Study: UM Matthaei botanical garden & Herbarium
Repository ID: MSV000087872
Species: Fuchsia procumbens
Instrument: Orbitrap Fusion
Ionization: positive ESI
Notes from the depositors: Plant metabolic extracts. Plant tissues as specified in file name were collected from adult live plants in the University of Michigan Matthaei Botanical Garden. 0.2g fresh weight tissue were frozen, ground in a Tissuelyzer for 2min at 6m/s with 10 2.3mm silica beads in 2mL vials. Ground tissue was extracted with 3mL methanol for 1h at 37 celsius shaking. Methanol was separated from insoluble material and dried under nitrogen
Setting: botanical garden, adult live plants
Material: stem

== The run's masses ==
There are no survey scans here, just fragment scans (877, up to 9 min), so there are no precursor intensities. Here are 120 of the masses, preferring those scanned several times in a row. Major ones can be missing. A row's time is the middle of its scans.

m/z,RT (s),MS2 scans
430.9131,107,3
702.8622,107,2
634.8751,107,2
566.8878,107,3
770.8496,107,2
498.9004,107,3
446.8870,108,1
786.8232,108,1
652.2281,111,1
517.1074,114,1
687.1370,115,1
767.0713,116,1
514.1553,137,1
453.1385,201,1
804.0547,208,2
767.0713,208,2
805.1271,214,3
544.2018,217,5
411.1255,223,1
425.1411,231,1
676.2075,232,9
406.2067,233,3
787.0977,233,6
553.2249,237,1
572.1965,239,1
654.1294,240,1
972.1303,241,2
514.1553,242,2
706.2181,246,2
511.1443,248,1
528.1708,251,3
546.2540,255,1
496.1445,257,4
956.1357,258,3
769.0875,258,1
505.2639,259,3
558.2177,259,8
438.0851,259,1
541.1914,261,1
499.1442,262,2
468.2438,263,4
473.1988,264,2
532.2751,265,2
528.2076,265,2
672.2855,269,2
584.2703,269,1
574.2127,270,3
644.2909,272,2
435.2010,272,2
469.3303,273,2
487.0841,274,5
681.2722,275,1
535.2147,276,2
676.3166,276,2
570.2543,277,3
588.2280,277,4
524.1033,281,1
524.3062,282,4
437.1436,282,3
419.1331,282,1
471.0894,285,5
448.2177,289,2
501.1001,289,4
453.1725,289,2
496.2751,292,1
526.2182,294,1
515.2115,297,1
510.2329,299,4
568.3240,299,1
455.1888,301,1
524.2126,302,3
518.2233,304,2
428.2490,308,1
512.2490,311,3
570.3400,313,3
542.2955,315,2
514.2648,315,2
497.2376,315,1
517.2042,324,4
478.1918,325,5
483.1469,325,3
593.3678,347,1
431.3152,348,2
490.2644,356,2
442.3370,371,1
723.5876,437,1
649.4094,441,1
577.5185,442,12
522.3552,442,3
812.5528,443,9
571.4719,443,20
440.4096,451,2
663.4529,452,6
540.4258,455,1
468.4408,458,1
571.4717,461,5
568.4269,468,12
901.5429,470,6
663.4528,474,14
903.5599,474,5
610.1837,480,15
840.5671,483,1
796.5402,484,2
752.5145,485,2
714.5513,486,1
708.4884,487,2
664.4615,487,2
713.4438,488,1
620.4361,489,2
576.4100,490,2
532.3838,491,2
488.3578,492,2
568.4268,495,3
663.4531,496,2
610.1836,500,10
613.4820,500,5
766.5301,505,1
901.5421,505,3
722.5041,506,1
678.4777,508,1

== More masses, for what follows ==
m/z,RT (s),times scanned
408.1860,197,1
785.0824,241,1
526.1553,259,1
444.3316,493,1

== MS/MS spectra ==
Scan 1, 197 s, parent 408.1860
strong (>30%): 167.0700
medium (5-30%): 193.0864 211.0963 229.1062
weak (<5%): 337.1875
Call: [M+NH4]+ of C17H26O10; a weak lead is COc1cc(CC(O)CO)cc(OC)c1OC1OC(CO)C(O)C(O)C1O or something close to it. (p = 0.52).
Peaks:
  m/z 167.0700 C9H11O3+
  m/z 193.0864 C11H13O3+
  m/z 211.0963 C11H15O4+
  m/z 229.1062 C11H17O5+
Possible structures for C17H26O10 [M+NH4]+ (probability):
  COc1cc(CC(O)CO)cc(OC)c1OC1OC(CO)C(O)C(O)C1O (44%)
  Todatriol glucoside, COc1cc(CC(O)COC2OC(CO)C(O)C(O)C2O)cc(O)c1OC (10%)
  COc1cc(CC(O)COC2OC(CO)C(O)C(O)C2O)cc(OC)c1O (6%)
  not listed (40%)

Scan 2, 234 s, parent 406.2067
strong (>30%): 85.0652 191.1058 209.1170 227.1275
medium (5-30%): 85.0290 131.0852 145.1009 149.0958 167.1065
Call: [M+NH4]+, C18H28O9, C(C(=O)O)C1CCC(=O)C1CC=CCCOC1OC(CO)C(O)C(O)C1O, 12:4+3O fatty acyl hexoside [level 2] Stereochemistry is not determined. Compound class: Lipids and lipid-like molecules > Fatty Acyls.
Peaks:
  m/z 85.0290 C4H5O2+
  m/z 85.0652 C5H9O+
  m/z 131.0852 C10H11+
  m/z 145.1009 C11H13+
  m/z 149.0958 C10H13O+
  m/z 167.1065 C10H15O2+
  m/z 191.1058 C12H15O2+
  m/z 209.1170 C12H17O3+
  m/z 227.1275 C12H19O4+

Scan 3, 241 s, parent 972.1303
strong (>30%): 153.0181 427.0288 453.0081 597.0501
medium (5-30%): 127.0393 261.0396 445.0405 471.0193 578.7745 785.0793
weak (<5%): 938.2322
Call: [M+NH4]+ of C41H30O27; a weak lead is O=C(OC1OC2COC(=O)c3cc(O)c(O)c(O)c3-c3c(cc(Oc4c(C(=O)O)cc(O)c(O)c4O)c(O)c3O)C(=O)OC2C(OC(=O)c2cc(O)c(O)c(O)c2)C1O)c1cc(O)c(O)c(O)c1 or something close to it. (p = 0.52). Likely class: Tannins.
Peaks:
  m/z 127.0393 C6H7O3+
  m/z 153.0181 C7H5O4+
  m/z 261.0396 C13H9O6+
  m/z 427.0288 C20H11O11+
  m/z 445.0405 C20H13O12+
  m/z 471.0193 C21H11O13+
  m/z 597.0501 C27H17O16+
  m/z 785.0793 C34H25O22+

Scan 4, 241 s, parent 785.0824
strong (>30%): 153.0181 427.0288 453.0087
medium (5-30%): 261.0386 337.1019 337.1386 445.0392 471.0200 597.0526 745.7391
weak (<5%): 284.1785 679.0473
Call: [M+H]+ of C34H24O22; a weak lead is O=C(OC1C(O)OC(CO)C(O)C1OC(=O)c1cc(O)c(O)c(O)c1Oc1cc2c(=O)oc3c(O)c(O)cc4c(=O)oc(c1O)c2c34)c1cc(O)c(O)c(O)c1 or something close to it. (p = 0.51).
Peaks:
  m/z 153.0181 C7H5O4+
  m/z 261.0386 C13H9O6+
  m/z 427.0288 C20H11O11+
  m/z 445.0392 C20H13O12+
  m/z 471.0200 C21H11O13+
  m/z 597.0526 C27H17O16+

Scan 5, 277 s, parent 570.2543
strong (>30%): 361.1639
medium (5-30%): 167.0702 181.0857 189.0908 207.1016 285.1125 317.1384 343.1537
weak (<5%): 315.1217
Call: [M+NH4]+ of C27H36O12; a weak lead is COc1cc(C2Oc3c(OC)cc(CCCO)cc3C2COC2OC(CO)C(O)C(O)C2O)cc(OC)c1O or something close to it. (p = 0.52).
Peaks:
  m/z 167.0702 C9H11O3+
  m/z 181.0857 C10H13O3+
  m/z 189.0908 C12H13O2+
  m/z 207.1016 C12H15O3+
  m/z 285.1125 C17H17O4+
  m/z 315.1217 C18H19O5+
  m/z 317.1384 C18H21O5+
  m/z 343.1537 C20H23O5+
  m/z 361.1639 C20H25O6+

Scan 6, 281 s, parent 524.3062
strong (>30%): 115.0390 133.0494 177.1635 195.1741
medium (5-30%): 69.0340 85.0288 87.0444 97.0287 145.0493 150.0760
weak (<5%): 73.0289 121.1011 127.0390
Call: Level 2: C24H42O11 | [M+NH4]+ | CC(O)C=CC1C(C)CC(OC2OC(COC3OCC(O)(CO)C3O)C(O)C(O)C2O)CC1(C)C Isomers are not excluded. Compound class: Prenol lipids.
Peaks:
  m/z 85.0288 C4H5O2+
  m/z 87.0444 C4H7O2+
  m/z 97.0287 C5H5O2+
  m/z 115.0390 C5H7O3+
  m/z 121.1011 C9H13+
  m/z 127.0390 C6H7O3+
  m/z 133.0494 C5H9O4+
  m/z 145.0493 C6H9O4+
  m/z 150.0760 C5H12NO4+
  m/z 177.1635 C13H21+
  m/z 195.1741 C13H23O+

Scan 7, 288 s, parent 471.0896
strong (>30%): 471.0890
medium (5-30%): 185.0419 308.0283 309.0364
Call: [M+Na]+ of C21H20O11; probably Kaempferol-3-O-glucoside, O=c1c(OC2OC(CO)C(O)C(O)C2O)c(-c2ccc(O)cc2)oc2cc(O)cc(O)c12 or a near isomer. (p = 0.81). Likely class: Flavonoids.
Peaks:
  m/z 185.0419 C6H10NaO5+
  m/z 308.0283 C15H9NaO6+•
  m/z 309.0364 C15H10NaO6+
  m/z 471.0890 C21H20NaO11+ (precursor)

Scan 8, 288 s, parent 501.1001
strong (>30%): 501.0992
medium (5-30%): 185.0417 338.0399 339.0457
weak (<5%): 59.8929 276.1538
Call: [M+Na]+ of C22H22O12; a weak lead is Isorhamnetin-3-O-glucoside, COc1cc(-c2oc3cc(O)cc(O)c3c(=O)c2OC2OC(CO)C(O)C(O)C2O)ccc1O or something close to it. (p = 0.65).
Peaks:
  m/z 185.0417 C6H10NaO5+
  m/z 338.0399 C16H11NaO7+•
  m/z 339.0457 C16H12NaO7+
  m/z 501.0992 C22H22NaO12+ (precursor)

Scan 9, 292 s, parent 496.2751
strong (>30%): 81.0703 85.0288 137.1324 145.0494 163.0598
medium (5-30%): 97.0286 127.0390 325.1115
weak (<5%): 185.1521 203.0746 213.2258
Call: [M+NH4]+ of C22H38O11; a weak lead is Jasminoside N, CC(C)=CCCC(C)=CCOC1OC(COC2OC(CO)C(O)C(O)C2O)C(O)C(O)C1O or something close to it. (p = 0.51). Likely class: Prenol lipids.
Peaks:
  m/z 81.0703 C6H9+
  m/z 85.0288 C4H5O2+
  m/z 97.0286 C5H5O2+
  m/z 127.0390 C6H7O3+
  m/z 137.1324 C10H17+
  m/z 145.0494 C6H9O4+
  m/z 163.0598 C6H11O5+
  m/z 325.1115 C12H21O10+
Possible structures for C22H38O11 [M+NH4]+ (probability):
  Jasminoside N, CC(C)=CCCC(C)=CCOC1OC(COC2OC(CO)C(O)C(O)C2O)C(O)C(O)C1O (12%)
  C=CC(C)(CCC=C(C)C)OC1OC(CO)C(OC2OC(CO)C(O)C(O)C2O)C(O)C1O (9%)
  CC(C)=CCCC(C)=CCOC1OC(CO)C(OC2OC(CO)C(O)C(O)C2O)C(O)C1O (6%)
  C=CC(C)(CCC=C(C)C)OC1OC(COC2OC(CO)C(O)C(O)C2O)C(O)C(O)C1O (in silico) (3%)
  not listed (70%)

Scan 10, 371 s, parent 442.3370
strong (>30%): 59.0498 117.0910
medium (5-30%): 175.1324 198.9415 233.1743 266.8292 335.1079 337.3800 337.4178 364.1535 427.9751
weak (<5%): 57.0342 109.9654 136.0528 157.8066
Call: Likely PPG (7), CC(O)COC(C)COC(C)COC(C)COC(C)COC(C)COC(C)CO (C21H44O8, [M+NH4]+). (p = 0.83). Likely class: Organooxygen compounds.
Peaks:
  m/z 57.0342 C3H5O+
  m/z 59.0498 C3H7O+
  m/z 117.0910 C6H13O2+
  m/z 175.1324 C9H19O3+
  m/z 233.1743 C12H25O4+
Possible structures for C21H44O8 [M+NH4]+ (probability):
  PPG (7), CC(O)COC(C)COC(C)COC(C)COC(C)COC(C)COC(C)CO (83%)
  CC(O)COCC(C)OCC(C)OCC(C)OCC(C)OCC(C)OCC(C)O (3%)
  not listed (14%)

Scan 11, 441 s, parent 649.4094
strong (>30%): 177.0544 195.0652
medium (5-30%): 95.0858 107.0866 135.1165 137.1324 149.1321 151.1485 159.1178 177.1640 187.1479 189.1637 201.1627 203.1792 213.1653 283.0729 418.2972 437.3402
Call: [M+H]+ of C40H56O7; a weak lead is COc1cc(C=CC(=O)OC2C(O)CC3(C)C(CCC4(C)C3CC=C3C5C(C)C(C)CCC5(C(=O)O)CCC34C)C2(C)C)ccc1O or something close to it. (p = 0.51). Likely class: Prenol lipids.
Peaks:
  m/z 95.0858 C7H11+
  m/z 135.1165 C10H15+
  m/z 137.1324 C10H17+
  m/z 149.1321 C11H17+
  m/z 151.1485 C11H19+
  m/z 159.1178 C12H15+
  m/z 177.0544 C10H9O3+
  m/z 177.1640 C13H21+
  m/z 187.1479 C14H19+
  m/z 189.1637 C14H21+
  m/z 195.0652 C10H11O4+
  m/z 201.1627 C15H21+
  m/z 203.1792 C15H23+
  m/z 437.3402 C30H45O2+
Possible structures for C40H56O7 [M+H]+ (probability):
  COc1cc(C=CC(=O)OC2C(O)CC3(C)C(CCC4(C)C3CC=C3C5C(C)C(C)CCC5(C(=O)O)CCC34C)C2(C)C)ccc1O (5%)
  COc1cc(C=CC(=O)OCC23CCC4(C(=O)O)CCC(C)C(C)C4C2=CCC2C4(C)CCC(O)C(C)(C)C4CCC23C)ccc1O (5%)
  Eucalyptolic acid, COc1cc(C=CC(=O)OC2C(O)CC3(C)C(CCC4(C)C3CC=C3C5CC(C)(C)CCC5(C(=O)O)CCC34C)C2(C)C)ccc1O (4%)
  COc1cc(C=CC(=O)OCC23CCC4(C(=O)O)CCC(C)(C)CC4C2=CCC2C4(C)CCC(O)C(C)(C)C4CCC23C)ccc1O (4%)
  not listed (82%)

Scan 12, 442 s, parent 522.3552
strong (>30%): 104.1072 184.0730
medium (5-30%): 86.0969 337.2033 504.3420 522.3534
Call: lysophosphatidylcholine; LPC 18:1; C26H52NO7P; [M+H]+. The chain is known only by its carbons and double bonds.
Peaks:
  m/z 86.0969 C5H12N+
  m/z 104.1072 C5H14NO+
  m/z 184.0730 C5H15NO4P+
  m/z 522.3534 C26H53NO7P+ (precursor)

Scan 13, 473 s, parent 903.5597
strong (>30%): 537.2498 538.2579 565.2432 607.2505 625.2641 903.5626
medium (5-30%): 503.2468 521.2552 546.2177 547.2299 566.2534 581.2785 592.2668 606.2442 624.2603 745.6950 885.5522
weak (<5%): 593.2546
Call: [M+H]+ of C55H74N4O7; a weak lead is C=Cc1c(C)c2cc3nc(c4c5nc(cc6[nH]c(cc1[nH]2)c(C)c6CC)C(C)=C5C(=O)OC4(O)C(=O)OC)C(CCC(=O)OCC=C(C)CCCC(C)CCCC(C)CCCC(C)C)C3C or something close to it. (p = 0.62).
Peaks:
  m/z 503.2468 C34H33NO3+•
  m/z 537.2498 C32H33N4O4+
  m/z 538.2579 C34H36NO5+
  m/z 547.2299 C30H33N3O7+•
  m/z 565.2432 C33H33N4O5+
  m/z 566.2534 C35H36NO6+
  m/z 581.2785 C34H37N4O5+
  m/z 592.2668 C37H38NO6+
  m/z 593.2546 C37H37O7+
  m/z 606.2442 C35H34N4O6+•
  m/z 624.2603 C35H36N4O7+•
  m/z 625.2641 C35H37N4O7+
  m/z 885.5522 C55H73N4O6+ loss of H2O
  m/z 903.5626 C55H75N4O7+ (precursor)

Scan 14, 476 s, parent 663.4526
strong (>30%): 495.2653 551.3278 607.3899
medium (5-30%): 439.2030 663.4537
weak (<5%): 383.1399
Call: Tris(2,4-di-tert-butylphenyl)phosphate, C42H63O4P, [M+H]+, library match (level 2). SMILES CC(C)(C)c1ccc(OP(=O)(Oc2ccc(C(C)(C)C)cc2C(C)(C)C)Oc2ccc(C(C)(C)C)cc2C(C)(C)C)c(C(C)(C)C)c1 Isomers are not excluded. (Organic acids and derivatives > Organic phosphoric acids and derivatives).
Peaks:
  m/z 383.1399 C22H24O4P+
  m/z 439.2030 C26H32O4P+
  m/z 495.2653 C30H40O4P+
  m/z 551.3278 C34H48O4P+
  m/z 607.3899 C38H56O4P+ loss of C4H8
  m/z 663.4537 C42H64O4P+ (precursor)

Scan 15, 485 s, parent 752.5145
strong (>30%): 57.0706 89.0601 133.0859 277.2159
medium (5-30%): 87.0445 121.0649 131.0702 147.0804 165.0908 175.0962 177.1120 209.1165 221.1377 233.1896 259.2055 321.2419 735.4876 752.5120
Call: Likely CC(C)(C)CC(C)(C)c1ccc(OCCOCCOCCOCCOCCOCCOCCOCCOCCOCCOCCOCCO)cc1 (C38H70O13, [M+NH4]+). (p = 0.74). Likely class: Benzene and substituted derivatives.
Peaks:
  m/z 57.0706 C4H9+ (piece *C(C)(C)C)
  m/z 87.0445 C4H7O2+
  m/z 89.0601 C4H9O2+ (piece *CCOCCO)
  m/z 121.0649 C8H9O+
  m/z 131.0702 C6H11O3+
  m/z 133.0859 C6H13O3+ (piece *CCOCCOCCO)
  m/z 147.0804 C10H11O+
  m/z 165.0908 C10H13O2+
  m/z 175.0962 C8H15O4+
  m/z 177.1120 C8H17O4+ (piece *CCOCCOCCOCCO)
  m/z 209.1165 C12H17O3+
  m/z 221.1377 C10H21O5+ (piece *CCOCCOCCOCCOCCO)
  m/z 233.1896 C16H25O+ (piece *CCOc1ccc(C(C)(C)CC(C)(C)C)cc1)
  m/z 259.2055 C18H27O+
  m/z 277.2159 C18H29O2+ (piece *CCOCCOc1ccc(C(C)(C)CC(C)(C)C)cc1)
  m/z 321.2419 C20H33O3+ (piece *CCOCCOCCOc1ccc(C(C)(C)CC(C)(C)C)cc1)
  m/z 735.4876 C38H71O13+ loss of NH3
  m/z 752.5120 C38H74NO13+ (precursor)
Possible structures for C38H70O13 [M+NH4]+ (probability):
  CC(C)(C)CC(C)(C)c1ccc(OCCOCCOCCOCCOCCOCCOCCOCCOCCOCCOCCOCCO)cc1 (74%)
  CCCCCCCCc1ccc(OCCOCCOCCOCCOCCOCCOCCOCCOCCOCCOCCOCCO)cc1 (4%)
  not listed (22%)

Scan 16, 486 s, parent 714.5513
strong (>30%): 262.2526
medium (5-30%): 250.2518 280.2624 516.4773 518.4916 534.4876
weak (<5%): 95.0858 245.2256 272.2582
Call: A weak lead: HexCer 34:2;O3, C40H75NO9, [M+H]+. (p = 0.63).
Peaks:
  m/z 95.0858 C7H11+
  m/z 245.2256 C18H29+
  m/z 250.2518 C17H32N+
  m/z 262.2526 C18H32N+
  m/z 272.2582 C16H34NO2+
  m/z 280.2624 C18H34NO+
  m/z 516.4773 C34H62NO2+
  m/z 518.4916 C34H64NO2+
  m/z 534.4876 C34H64NO3+

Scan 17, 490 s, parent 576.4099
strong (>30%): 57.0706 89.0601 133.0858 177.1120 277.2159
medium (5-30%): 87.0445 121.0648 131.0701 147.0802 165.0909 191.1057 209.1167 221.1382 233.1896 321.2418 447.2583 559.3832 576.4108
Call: [M+NH4]+ of C30H54O9; best candidate, uncertain: Anapoe-X-114, CC(C)(C)CC(C)(C)c1ccc(OCCOCCOCCOCCOCCOCCOCCOCCO)cc1. (p = 0.54).
Peaks:
  m/z 57.0706 C4H9+
  m/z 87.0445 C4H7O2+
  m/z 89.0601 C4H9O2+
  m/z 121.0648 C8H9O+
  m/z 131.0701 C6H11O3+
  m/z 133.0858 C6H13O3+
  m/z 147.0802 C10H11O+
  m/z 165.0909 C10H13O2+
  m/z 177.1120 C8H17O4+
  m/z 191.1057 C12H15O2+
  m/z 209.1167 C12H17O3+
  m/z 221.1382 C10H21O5+
  m/z 233.1896 C16H25O+
  m/z 277.2159 C18H29O2+
  m/z 447.2583 C22H39O9+
  m/z 559.3832 C30H55O9+ loss of NH3
  m/z 576.4108 C30H58NO9+ (precursor)
Possible structures for C30H54O9 [M+NH4]+ (probability):
  Anapoe-X-114, CC(C)(C)CC(C)(C)c1ccc(OCCOCCOCCOCCOCCOCCOCCOCCO)cc1 (54%)
  CCCCCCCCc1ccc(OCCOCCOCCOCCOCCOCCOCCOCCO)cc1 (11%)
  not listed (35%)

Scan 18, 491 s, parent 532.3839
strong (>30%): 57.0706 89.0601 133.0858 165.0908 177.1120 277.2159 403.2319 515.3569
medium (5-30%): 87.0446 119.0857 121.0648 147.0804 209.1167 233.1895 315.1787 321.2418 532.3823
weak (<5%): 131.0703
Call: Likely CC(C)(C)CC(C)(C)c1ccc(OCCOCCOCCOCCOCCOCCOCCO)cc1 (C28H50O8, [M+NH4]+). (p = 0.79).
Peaks:
  m/z 57.0706 C4H9+ (piece *C(C)(C)C)
  m/z 87.0446 C4H7O2+
  m/z 119.0857 C9H11+
  m/z 121.0648 C8H9O+
  m/z 131.0703 C6H11O3+
  m/z 147.0804 C10H11O+
  m/z 165.0908 C10H13O2+
  m/z 209.1167 C12H17O3+
  m/z 233.1895 C16H25O+ (piece *CCOc1ccc(C(C)(C)CC(C)(C)C)cc1)
  m/z 277.2159 C18H29O2+ (piece *CCOCCOc1ccc(C(C)(C)CC(C)(C)C)cc1)
  m/z 315.1787 C16H27O6+
  m/z 403.2319 C20H35O8+ (piece *c1ccc(OCCOCCOCCOCCOCCOCCOCCO)cc1)
  m/z 515.3569 C28H51O8+ loss of NH3
  m/z 532.3823 C28H54NO8+ (precursor)
Possible structures for C28H50O8 [M+NH4]+ (probability):
  CC(C)(C)CC(C)(C)c1ccc(OCCOCCOCCOCCOCCOCCOCCO)cc1 (79%)
  not listed (21%)

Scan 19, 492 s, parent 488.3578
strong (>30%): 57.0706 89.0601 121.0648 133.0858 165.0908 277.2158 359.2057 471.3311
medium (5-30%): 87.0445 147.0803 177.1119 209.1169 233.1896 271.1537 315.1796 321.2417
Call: Likely CC(C)(C)CC(C)(C)c1ccc(OCCOCCOCCOCCOCCOCCO)cc1 (C26H46O7, [M+NH4]+). (p = 0.78). Likely class: Benzene and substituted derivatives.
Peaks:
  m/z 57.0706 C4H9+ (piece *C(C)(C)C)
  m/z 87.0445 C4H7O2+
  m/z 121.0648 C8H9O+
  m/z 147.0803 C10H11O+
  m/z 165.0908 C10H13O2+
  m/z 209.1169 C12H17O3+
  m/z 233.1896 C16H25O+ (piece *CCOc1ccc(C(C)(C)CC(C)(C)C)cc1)
  m/z 271.1537 C14H23O5+
  m/z 315.1796 C16H27O6+
  m/z 359.2057 C18H31O7+ (piece *c1ccc(OCCOCCOCCOCCOCCOCCO)cc1)
  m/z 471.3311 C26H47O7+ loss of NH3
Possible structures for C26H46O7 [M+NH4]+ (probability):
  CC(C)(C)CC(C)(C)c1ccc(OCCOCCOCCOCCOCCOCCO)cc1 (78%)
  not listed (22%)

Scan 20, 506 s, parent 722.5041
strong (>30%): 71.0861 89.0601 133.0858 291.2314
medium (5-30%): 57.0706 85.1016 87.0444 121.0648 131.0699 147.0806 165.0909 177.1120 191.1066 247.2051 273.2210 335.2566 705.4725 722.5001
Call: [M+NH4]+ of C37H68O12; a weak lead is CCCCCCCCCc1ccc(OCCOCCOCCOCCOCCOCCOCCOCCOCCOCCOCCO)cc1 or something close to it. (p = 0.52). Likely class: Phenol ethers.
Peaks:
  m/z 57.0706 C4H9+
  m/z 71.0861 C5H11+
  m/z 85.1016 C6H13+
  m/z 87.0444 C4H7O2+
  m/z 89.0601 C4H9O2+
  m/z 121.0648 C8H9O+
  m/z 131.0699 C6H11O3+
  m/z 133.0858 C6H13O3+
  m/z 147.0806 C10H11O+
  m/z 165.0909 C10H13O2+
  m/z 177.1120 C8H17O4+
  m/z 191.1066 C12H15O2+
  m/z 247.2051 C17H27O+
  m/z 273.2210 C19H29O+
  m/z 291.2314 C19H31O2+
  m/z 335.2566 C21H35O3+
  m/z 722.5001 C37H72NO12+ (precursor)
Possible structures for C37H68O12 [M+NH4]+ (probability):
  CCCCCCCCCc1ccc(OCCOCCOCCOCCOCCOCCOCCOCCOCCOCCOCCO)cc1 (37%)
  CCCCCCC(C)(C)c1ccc(OCCOCCOCCOCCOCCOCCOCCOCCOCCOCCOCCO)cc1 (11%)
  CCC(C)CCC(CC)c1ccc(OCCOCCOCCOCCOCCOCCOCCOCCOCCOCCOCCO)cc1 (6%)
  not listed (46%)

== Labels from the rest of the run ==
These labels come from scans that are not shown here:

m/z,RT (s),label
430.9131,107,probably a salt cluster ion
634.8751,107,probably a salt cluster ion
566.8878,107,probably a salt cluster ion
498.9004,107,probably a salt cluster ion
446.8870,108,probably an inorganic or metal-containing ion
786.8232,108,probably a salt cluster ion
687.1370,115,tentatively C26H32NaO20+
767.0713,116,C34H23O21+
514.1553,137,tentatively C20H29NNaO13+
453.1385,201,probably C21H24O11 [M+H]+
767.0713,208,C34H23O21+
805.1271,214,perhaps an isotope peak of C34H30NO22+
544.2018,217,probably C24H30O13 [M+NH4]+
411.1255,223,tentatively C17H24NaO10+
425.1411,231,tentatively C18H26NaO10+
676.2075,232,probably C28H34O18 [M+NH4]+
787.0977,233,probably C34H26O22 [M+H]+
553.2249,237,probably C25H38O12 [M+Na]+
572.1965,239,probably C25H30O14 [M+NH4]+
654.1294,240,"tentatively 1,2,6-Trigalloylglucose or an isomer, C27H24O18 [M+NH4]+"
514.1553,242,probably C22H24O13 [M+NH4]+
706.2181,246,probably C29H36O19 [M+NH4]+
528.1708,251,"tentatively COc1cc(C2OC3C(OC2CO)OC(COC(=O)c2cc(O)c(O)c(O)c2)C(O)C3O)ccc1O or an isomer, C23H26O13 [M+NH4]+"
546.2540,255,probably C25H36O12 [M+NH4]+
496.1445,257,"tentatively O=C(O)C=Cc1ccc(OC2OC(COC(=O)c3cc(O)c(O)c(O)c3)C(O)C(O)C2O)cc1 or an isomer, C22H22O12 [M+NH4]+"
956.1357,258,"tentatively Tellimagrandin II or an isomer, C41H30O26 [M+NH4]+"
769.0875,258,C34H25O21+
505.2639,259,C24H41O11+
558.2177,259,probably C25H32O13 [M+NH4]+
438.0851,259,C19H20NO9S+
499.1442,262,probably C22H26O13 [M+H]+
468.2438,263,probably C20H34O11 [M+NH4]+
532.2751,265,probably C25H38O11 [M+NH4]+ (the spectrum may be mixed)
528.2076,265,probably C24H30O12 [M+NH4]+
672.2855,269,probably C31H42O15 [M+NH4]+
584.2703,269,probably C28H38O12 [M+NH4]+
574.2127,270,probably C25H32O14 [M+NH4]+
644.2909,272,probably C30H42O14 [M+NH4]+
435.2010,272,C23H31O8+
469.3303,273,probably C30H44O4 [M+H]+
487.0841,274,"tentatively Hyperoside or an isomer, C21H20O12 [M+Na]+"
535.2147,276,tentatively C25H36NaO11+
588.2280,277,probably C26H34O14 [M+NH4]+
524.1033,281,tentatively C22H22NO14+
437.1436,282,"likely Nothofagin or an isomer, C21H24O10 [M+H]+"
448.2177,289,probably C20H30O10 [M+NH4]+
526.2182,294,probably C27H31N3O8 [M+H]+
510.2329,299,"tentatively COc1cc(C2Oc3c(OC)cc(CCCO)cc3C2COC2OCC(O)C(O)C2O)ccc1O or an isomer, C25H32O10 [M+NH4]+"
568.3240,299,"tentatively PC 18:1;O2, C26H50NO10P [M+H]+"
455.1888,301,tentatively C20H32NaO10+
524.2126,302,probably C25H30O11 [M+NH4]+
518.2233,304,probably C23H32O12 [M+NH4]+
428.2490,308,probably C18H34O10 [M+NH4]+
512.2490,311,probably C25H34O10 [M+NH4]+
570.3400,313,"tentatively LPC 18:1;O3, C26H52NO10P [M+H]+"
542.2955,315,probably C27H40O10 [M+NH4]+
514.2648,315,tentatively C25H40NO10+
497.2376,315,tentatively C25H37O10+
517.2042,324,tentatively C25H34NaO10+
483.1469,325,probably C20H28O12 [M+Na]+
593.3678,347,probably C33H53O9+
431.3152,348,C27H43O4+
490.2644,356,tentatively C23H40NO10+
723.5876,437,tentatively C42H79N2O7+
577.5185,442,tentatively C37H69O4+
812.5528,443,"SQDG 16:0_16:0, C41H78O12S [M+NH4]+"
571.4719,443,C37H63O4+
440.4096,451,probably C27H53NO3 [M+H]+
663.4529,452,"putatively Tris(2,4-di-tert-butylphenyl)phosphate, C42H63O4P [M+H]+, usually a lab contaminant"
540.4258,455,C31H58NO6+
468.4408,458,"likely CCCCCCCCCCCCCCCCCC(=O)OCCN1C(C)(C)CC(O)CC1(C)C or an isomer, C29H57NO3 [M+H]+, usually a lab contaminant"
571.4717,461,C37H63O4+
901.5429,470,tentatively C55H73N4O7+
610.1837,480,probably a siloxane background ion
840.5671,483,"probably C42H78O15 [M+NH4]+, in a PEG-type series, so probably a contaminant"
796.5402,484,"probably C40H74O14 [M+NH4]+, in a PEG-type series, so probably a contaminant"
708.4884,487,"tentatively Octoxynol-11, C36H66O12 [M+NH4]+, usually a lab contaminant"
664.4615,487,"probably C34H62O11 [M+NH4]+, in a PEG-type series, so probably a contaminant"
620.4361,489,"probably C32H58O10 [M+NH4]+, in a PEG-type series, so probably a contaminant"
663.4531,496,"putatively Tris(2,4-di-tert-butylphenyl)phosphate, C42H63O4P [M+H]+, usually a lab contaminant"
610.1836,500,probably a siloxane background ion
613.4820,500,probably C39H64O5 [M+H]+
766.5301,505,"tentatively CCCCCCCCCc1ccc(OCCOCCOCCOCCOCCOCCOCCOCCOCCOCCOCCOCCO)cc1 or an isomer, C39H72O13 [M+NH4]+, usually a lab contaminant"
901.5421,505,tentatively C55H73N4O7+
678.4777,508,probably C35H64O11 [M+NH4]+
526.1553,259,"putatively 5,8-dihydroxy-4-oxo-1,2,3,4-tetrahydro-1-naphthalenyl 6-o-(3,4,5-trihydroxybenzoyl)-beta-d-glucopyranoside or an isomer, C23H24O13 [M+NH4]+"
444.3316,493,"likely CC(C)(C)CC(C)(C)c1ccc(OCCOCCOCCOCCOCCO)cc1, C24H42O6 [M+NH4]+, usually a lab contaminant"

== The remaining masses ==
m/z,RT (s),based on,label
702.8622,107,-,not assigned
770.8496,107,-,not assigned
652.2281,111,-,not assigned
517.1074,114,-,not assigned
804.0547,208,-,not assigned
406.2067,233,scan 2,"putatively 12:4+3O fatty acyl hexoside or an isomer, C18H28O9 [M+NH4]+"
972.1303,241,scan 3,"tentatively O=C(OC1OC2COC(=O)c3cc(O)c(O)c(O)c3-c3c(cc(Oc4c(C(=O)O)cc(O)c(O)c4O)c(O)c3O)C(=O)OC2C(OC(=O)c2cc(O)c(O)c(O)c2)C1O)c1cc(O)c(O)c(O)c1 or an isomer, C41H30O27 [M+NH4]+"
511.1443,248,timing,probably [M+H]+ of the molecule that gives 528.1708 (C23H26O13)
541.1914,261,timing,probably [M+H]+ of the molecule that gives 558.2177 (C25H32O13)
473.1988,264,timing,probably [M+Na]+ of the molecule that gives 468.2438 (C20H34O11)
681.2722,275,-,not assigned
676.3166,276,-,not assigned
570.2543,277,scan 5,"tentatively COc1cc(C2Oc3c(OC)cc(CCCO)cc3C2COC2OC(CO)C(O)C(O)C2O)cc(OC)c1O or an isomer, C27H36O12 [M+NH4]+"
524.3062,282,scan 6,"putatively CC(O)C=CC1C(C)CC(OC2OC(COC3OCC(O)(CO)C3O)C(O)C(O)C2O)CC1(C)C or an isomer, C24H42O11 [M+NH4]+"
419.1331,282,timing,probably [M+H-H2O]+ of the molecule that gives 437.1436 (likely Nothofagin or an isomer)
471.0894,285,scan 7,"likely Kaempferol-3-O-glucoside or an isomer, C21H20O11 [M+Na]+"
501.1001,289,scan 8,"tentatively Isorhamnetin-3-O-glucoside or an isomer, C22H22O12 [M+Na]+"
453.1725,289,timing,probably [M+Na]+ of the molecule that gives 448.2177 (C20H30O10)
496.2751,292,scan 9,"tentatively Jasminoside N or an isomer, C22H38O11 [M+NH4]+"
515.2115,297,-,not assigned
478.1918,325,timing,probably [M+NH4]+ of the molecule that gives 483.1469 (C20H28O12)
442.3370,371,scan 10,"likely PPG (7), C21H44O8 [M+NH4]+, usually a lab contaminant"
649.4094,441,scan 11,"tentatively COc1cc(C=CC(=O)OC2C(O)CC3(C)C(CCC4(C)C3CC=C3C5C(C)C(C)CCC5(C(=O)O)CCC34C)C2(C)C)ccc1O or an isomer, C40H56O7 [M+H]+"
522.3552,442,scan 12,"LPC 18:1, C26H52NO7P [M+H]+"
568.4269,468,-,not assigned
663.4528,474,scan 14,"putatively Tris(2,4-di-tert-butylphenyl)phosphate, C42H63O4P [M+H]+, usually a lab contaminant"
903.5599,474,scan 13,"tentatively C=Cc1c(C)c2cc3nc(c4c5nc(cc6[nH]c(cc1[nH]2)c(C)c6CC)C(C)=C5C(=O)OC4(O)C(=O)OC)C(CCC(=O)OCC=C(C)CCCC(C)CCCC(C)CCCC(C)C)C3C or an isomer, C55H74N4O7 [M+H]+"
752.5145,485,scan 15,"likely CC(C)(C)CC(C)(C)c1ccc(OCCOCCOCCOCCOCCOCCOCCOCCOCCOCCOCCOCCO)cc1, C38H70O13 [M+NH4]+, usually a lab contaminant"
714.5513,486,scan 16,"tentatively HexCer 34:2;O3, C40H75NO9 [M+H]+"
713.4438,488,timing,"probably [M+Na]+ of the molecule that gives 708.4884 (tentatively Octoxynol-11), usually a lab contaminant"
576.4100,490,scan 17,"tentatively Anapoe-X-114, C30H54O9 [M+NH4]+, usually a lab contaminant"
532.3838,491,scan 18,"likely CC(C)(C)CC(C)(C)c1ccc(OCCOCCOCCOCCOCCOCCOCCO)cc1, C28H50O8 [M+NH4]+, usually a lab contaminant"
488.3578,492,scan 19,"likely CC(C)(C)CC(C)(C)c1ccc(OCCOCCOCCOCCOCCOCCO)cc1, C26H46O7 [M+NH4]+, usually a lab contaminant"
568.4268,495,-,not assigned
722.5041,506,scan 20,"tentatively CCCCCCCCCc1ccc(OCCOCCOCCOCCOCCOCCOCCOCCOCCOCCOCCO)cc1 or an isomer, C37H68O12 [M+NH4]+, usually a lab contaminant"
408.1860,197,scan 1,"tentatively COc1cc(CC(O)CO)cc(OC)c1OC1OC(CO)C(O)C(O)C1O or an isomer, C17H26O10 [M+NH4]+"
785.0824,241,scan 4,"tentatively O=C(OC1C(O)OC(CO)C(O)C1OC(=O)c1cc(O)c(O)c(O)c1Oc1cc2c(=O)oc3c(O)c(O)cc4c(=O)oc(c1O)c2c34)c1cc(O)c(O)c(O)c1 or an isomer, C34H24O22 [M+H]+"

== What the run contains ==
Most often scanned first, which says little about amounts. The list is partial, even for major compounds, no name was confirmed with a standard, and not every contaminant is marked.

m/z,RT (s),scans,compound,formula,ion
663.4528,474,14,"putatively Tris(2,4-di-tert-butylphenyl)phosphate, usually a lab contaminant",C42H63O4P,[M+H]+
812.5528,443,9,SQDG 16:0_16:0,C41H78O12S,[M+NH4]+
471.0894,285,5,likely Kaempferol-3-O-glucoside or an isomer,C21H20O11,[M+Na]+
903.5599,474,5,tentatively C=Cc1c(C)c2cc3nc(c4c5nc(cc6[nH]c(cc1[nH]2)c(C)c6CC)C(C)=C5C(=O)OC4(O)C(=O)OC)C(CCC(=O)OCC=C(C)CCCC(C)CCCC(C)CCCC(C)C)C3C or an isomer,C55H74N4O7,[M+H]+
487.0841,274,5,tentatively Hyperoside or an isomer,C21H20O12,[M+Na]+
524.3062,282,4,putatively CC(O)C=CC1C(C)CC(OC2OC(COC3OCC(O)(CO)C3O)C(O)C(O)C2O)CC1(C)C or an isomer,C24H42O11,[M+NH4]+
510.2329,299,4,tentatively COc1cc(C2Oc3c(OC)cc(CCCO)cc3C2COC2OCC(O)C(O)C2O)ccc1O or an isomer,C25H32O10,[M+NH4]+
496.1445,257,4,tentatively O=C(O)C=Cc1ccc(OC2OC(COC(=O)c3cc(O)c(O)c(O)c3)C(O)C(O)C2O)cc1 or an isomer,C22H22O12,[M+NH4]+
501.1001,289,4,tentatively Isorhamnetin-3-O-glucoside or an isomer,C22H22O12,[M+Na]+
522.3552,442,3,LPC 18:1,C26H52NO7P,[M+H]+
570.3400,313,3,tentatively LPC 18:1;O3,C26H52NO10P,[M+H]+
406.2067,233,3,putatively 12:4+3O fatty acyl hexoside or an isomer,C18H28O9,[M+NH4]+
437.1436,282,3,likely Nothofagin or an isomer,C21H24O10,[M+H]+
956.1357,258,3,tentatively Tellimagrandin II or an isomer,C41H30O26,[M+NH4]+
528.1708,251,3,tentatively COc1cc(C2OC3C(OC2CO)OC(COC(=O)c2cc(O)c(O)c(O)c2)C(O)C3O)ccc1O or an isomer,C23H26O13,[M+NH4]+
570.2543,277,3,tentatively COc1cc(C2Oc3c(OC)cc(CCCO)cc3C2COC2OC(CO)C(O)C(O)C2O)cc(OC)c1O or an isomer,C27H36O12,[M+NH4]+
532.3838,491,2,"likely CC(C)(C)CC(C)(C)c1ccc(OCCOCCOCCOCCOCCOCCOCCO)cc1, usually a lab contaminant",C28H50O8,[M+NH4]+
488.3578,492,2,"likely CC(C)(C)CC(C)(C)c1ccc(OCCOCCOCCOCCOCCOCCO)cc1, usually a lab contaminant",C26H46O7,[M+NH4]+
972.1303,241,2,tentatively O=C(OC1OC2COC(=O)c3cc(O)c(O)c(O)c3-c3c(cc(Oc4c(C(=O)O)cc(O)c(O)c4O)c(O)c3O)C(=O)OC2C(OC(=O)c2cc(O)c(O)c(O)c2)C1O)c1cc(O)c(O)c(O)c1 or an isomer,C41H30O27,[M+NH4]+
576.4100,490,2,"tentatively Anapoe-X-114, usually a lab contaminant",C30H54O9,[M+NH4]+
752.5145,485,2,"likely CC(C)(C)CC(C)(C)c1ccc(OCCOCCOCCOCCOCCOCCOCCOCCOCCOCCOCCOCCO)cc1, usually a lab contaminant",C38H70O13,[M+NH4]+
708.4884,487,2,"tentatively Octoxynol-11, usually a lab contaminant",C36H66O12,[M+NH4]+
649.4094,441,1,tentatively COc1cc(C=CC(=O)OC2C(O)CC3(C)C(CCC4(C)C3CC=C3C5C(C)C(C)CCC5(C(=O)O)CCC34C)C2(C)C)ccc1O or an isomer,C40H56O7,[M+H]+
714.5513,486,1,tentatively HexCer 34:2;O3,C40H75NO9,[M+H]+
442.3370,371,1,"likely PPG (7), usually a lab contaminant",C21H44O8,[M+NH4]+
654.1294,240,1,"tentatively 1,2,6-Trigalloylglucose or an isomer",C27H24O18,[M+NH4]+
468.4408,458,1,"likely CCCCCCCCCCCCCCCCCC(=O)OCCN1C(C)(C)CC(O)CC1(C)C or an isomer, usually a lab contaminant",C29H57NO3,[M+H]+
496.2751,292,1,tentatively Jasminoside N or an isomer,C22H38O11,[M+NH4]+
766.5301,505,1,"tentatively CCCCCCCCCc1ccc(OCCOCCOCCOCCOCCOCCOCCOCCOCCOCCOCCOCCO)cc1 or an isomer, usually a lab contaminant",C39H72O13,[M+NH4]+
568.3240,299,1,tentatively PC 18:1;O2,C26H50NO10P,[M+H]+
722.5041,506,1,"tentatively CCCCCCCCCc1ccc(OCCOCCOCCOCCOCCOCCOCCOCCOCCOCCOCCO)cc1 or an isomer, usually a lab contaminant",C37H68O12,[M+NH4]+
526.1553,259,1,"putatively 5,8-dihydroxy-4-oxo-1,2,3,4-tetrahydro-1-naphthalenyl 6-o-(3,4,5-trihydroxybenzoyl)-beta-d-glucopyranoside or an isomer",C23H24O13,[M+NH4]+
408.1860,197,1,tentatively COc1cc(CC(O)CO)cc(OC)c1OC1OC(CO)C(O)C(O)C1O or an isomer,C17H26O10,[M+NH4]+
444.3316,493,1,"likely CC(C)(C)CC(C)(C)c1ccc(OCCOCCOCCOCCOCCO)cc1, usually a lab contaminant",C24H42O6,[M+NH4]+
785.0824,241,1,tentatively O=C(OC1C(O)OC(CO)C(O)C1OC(=O)c1cc(O)c(O)c(O)c1Oc1cc2c(=O)oc3c(O)c(O)cc4c(=O)oc(c1O)c2c34)c1cc(O)c(O)c(O)c1 or an isomer,C34H24O22,[M+H]+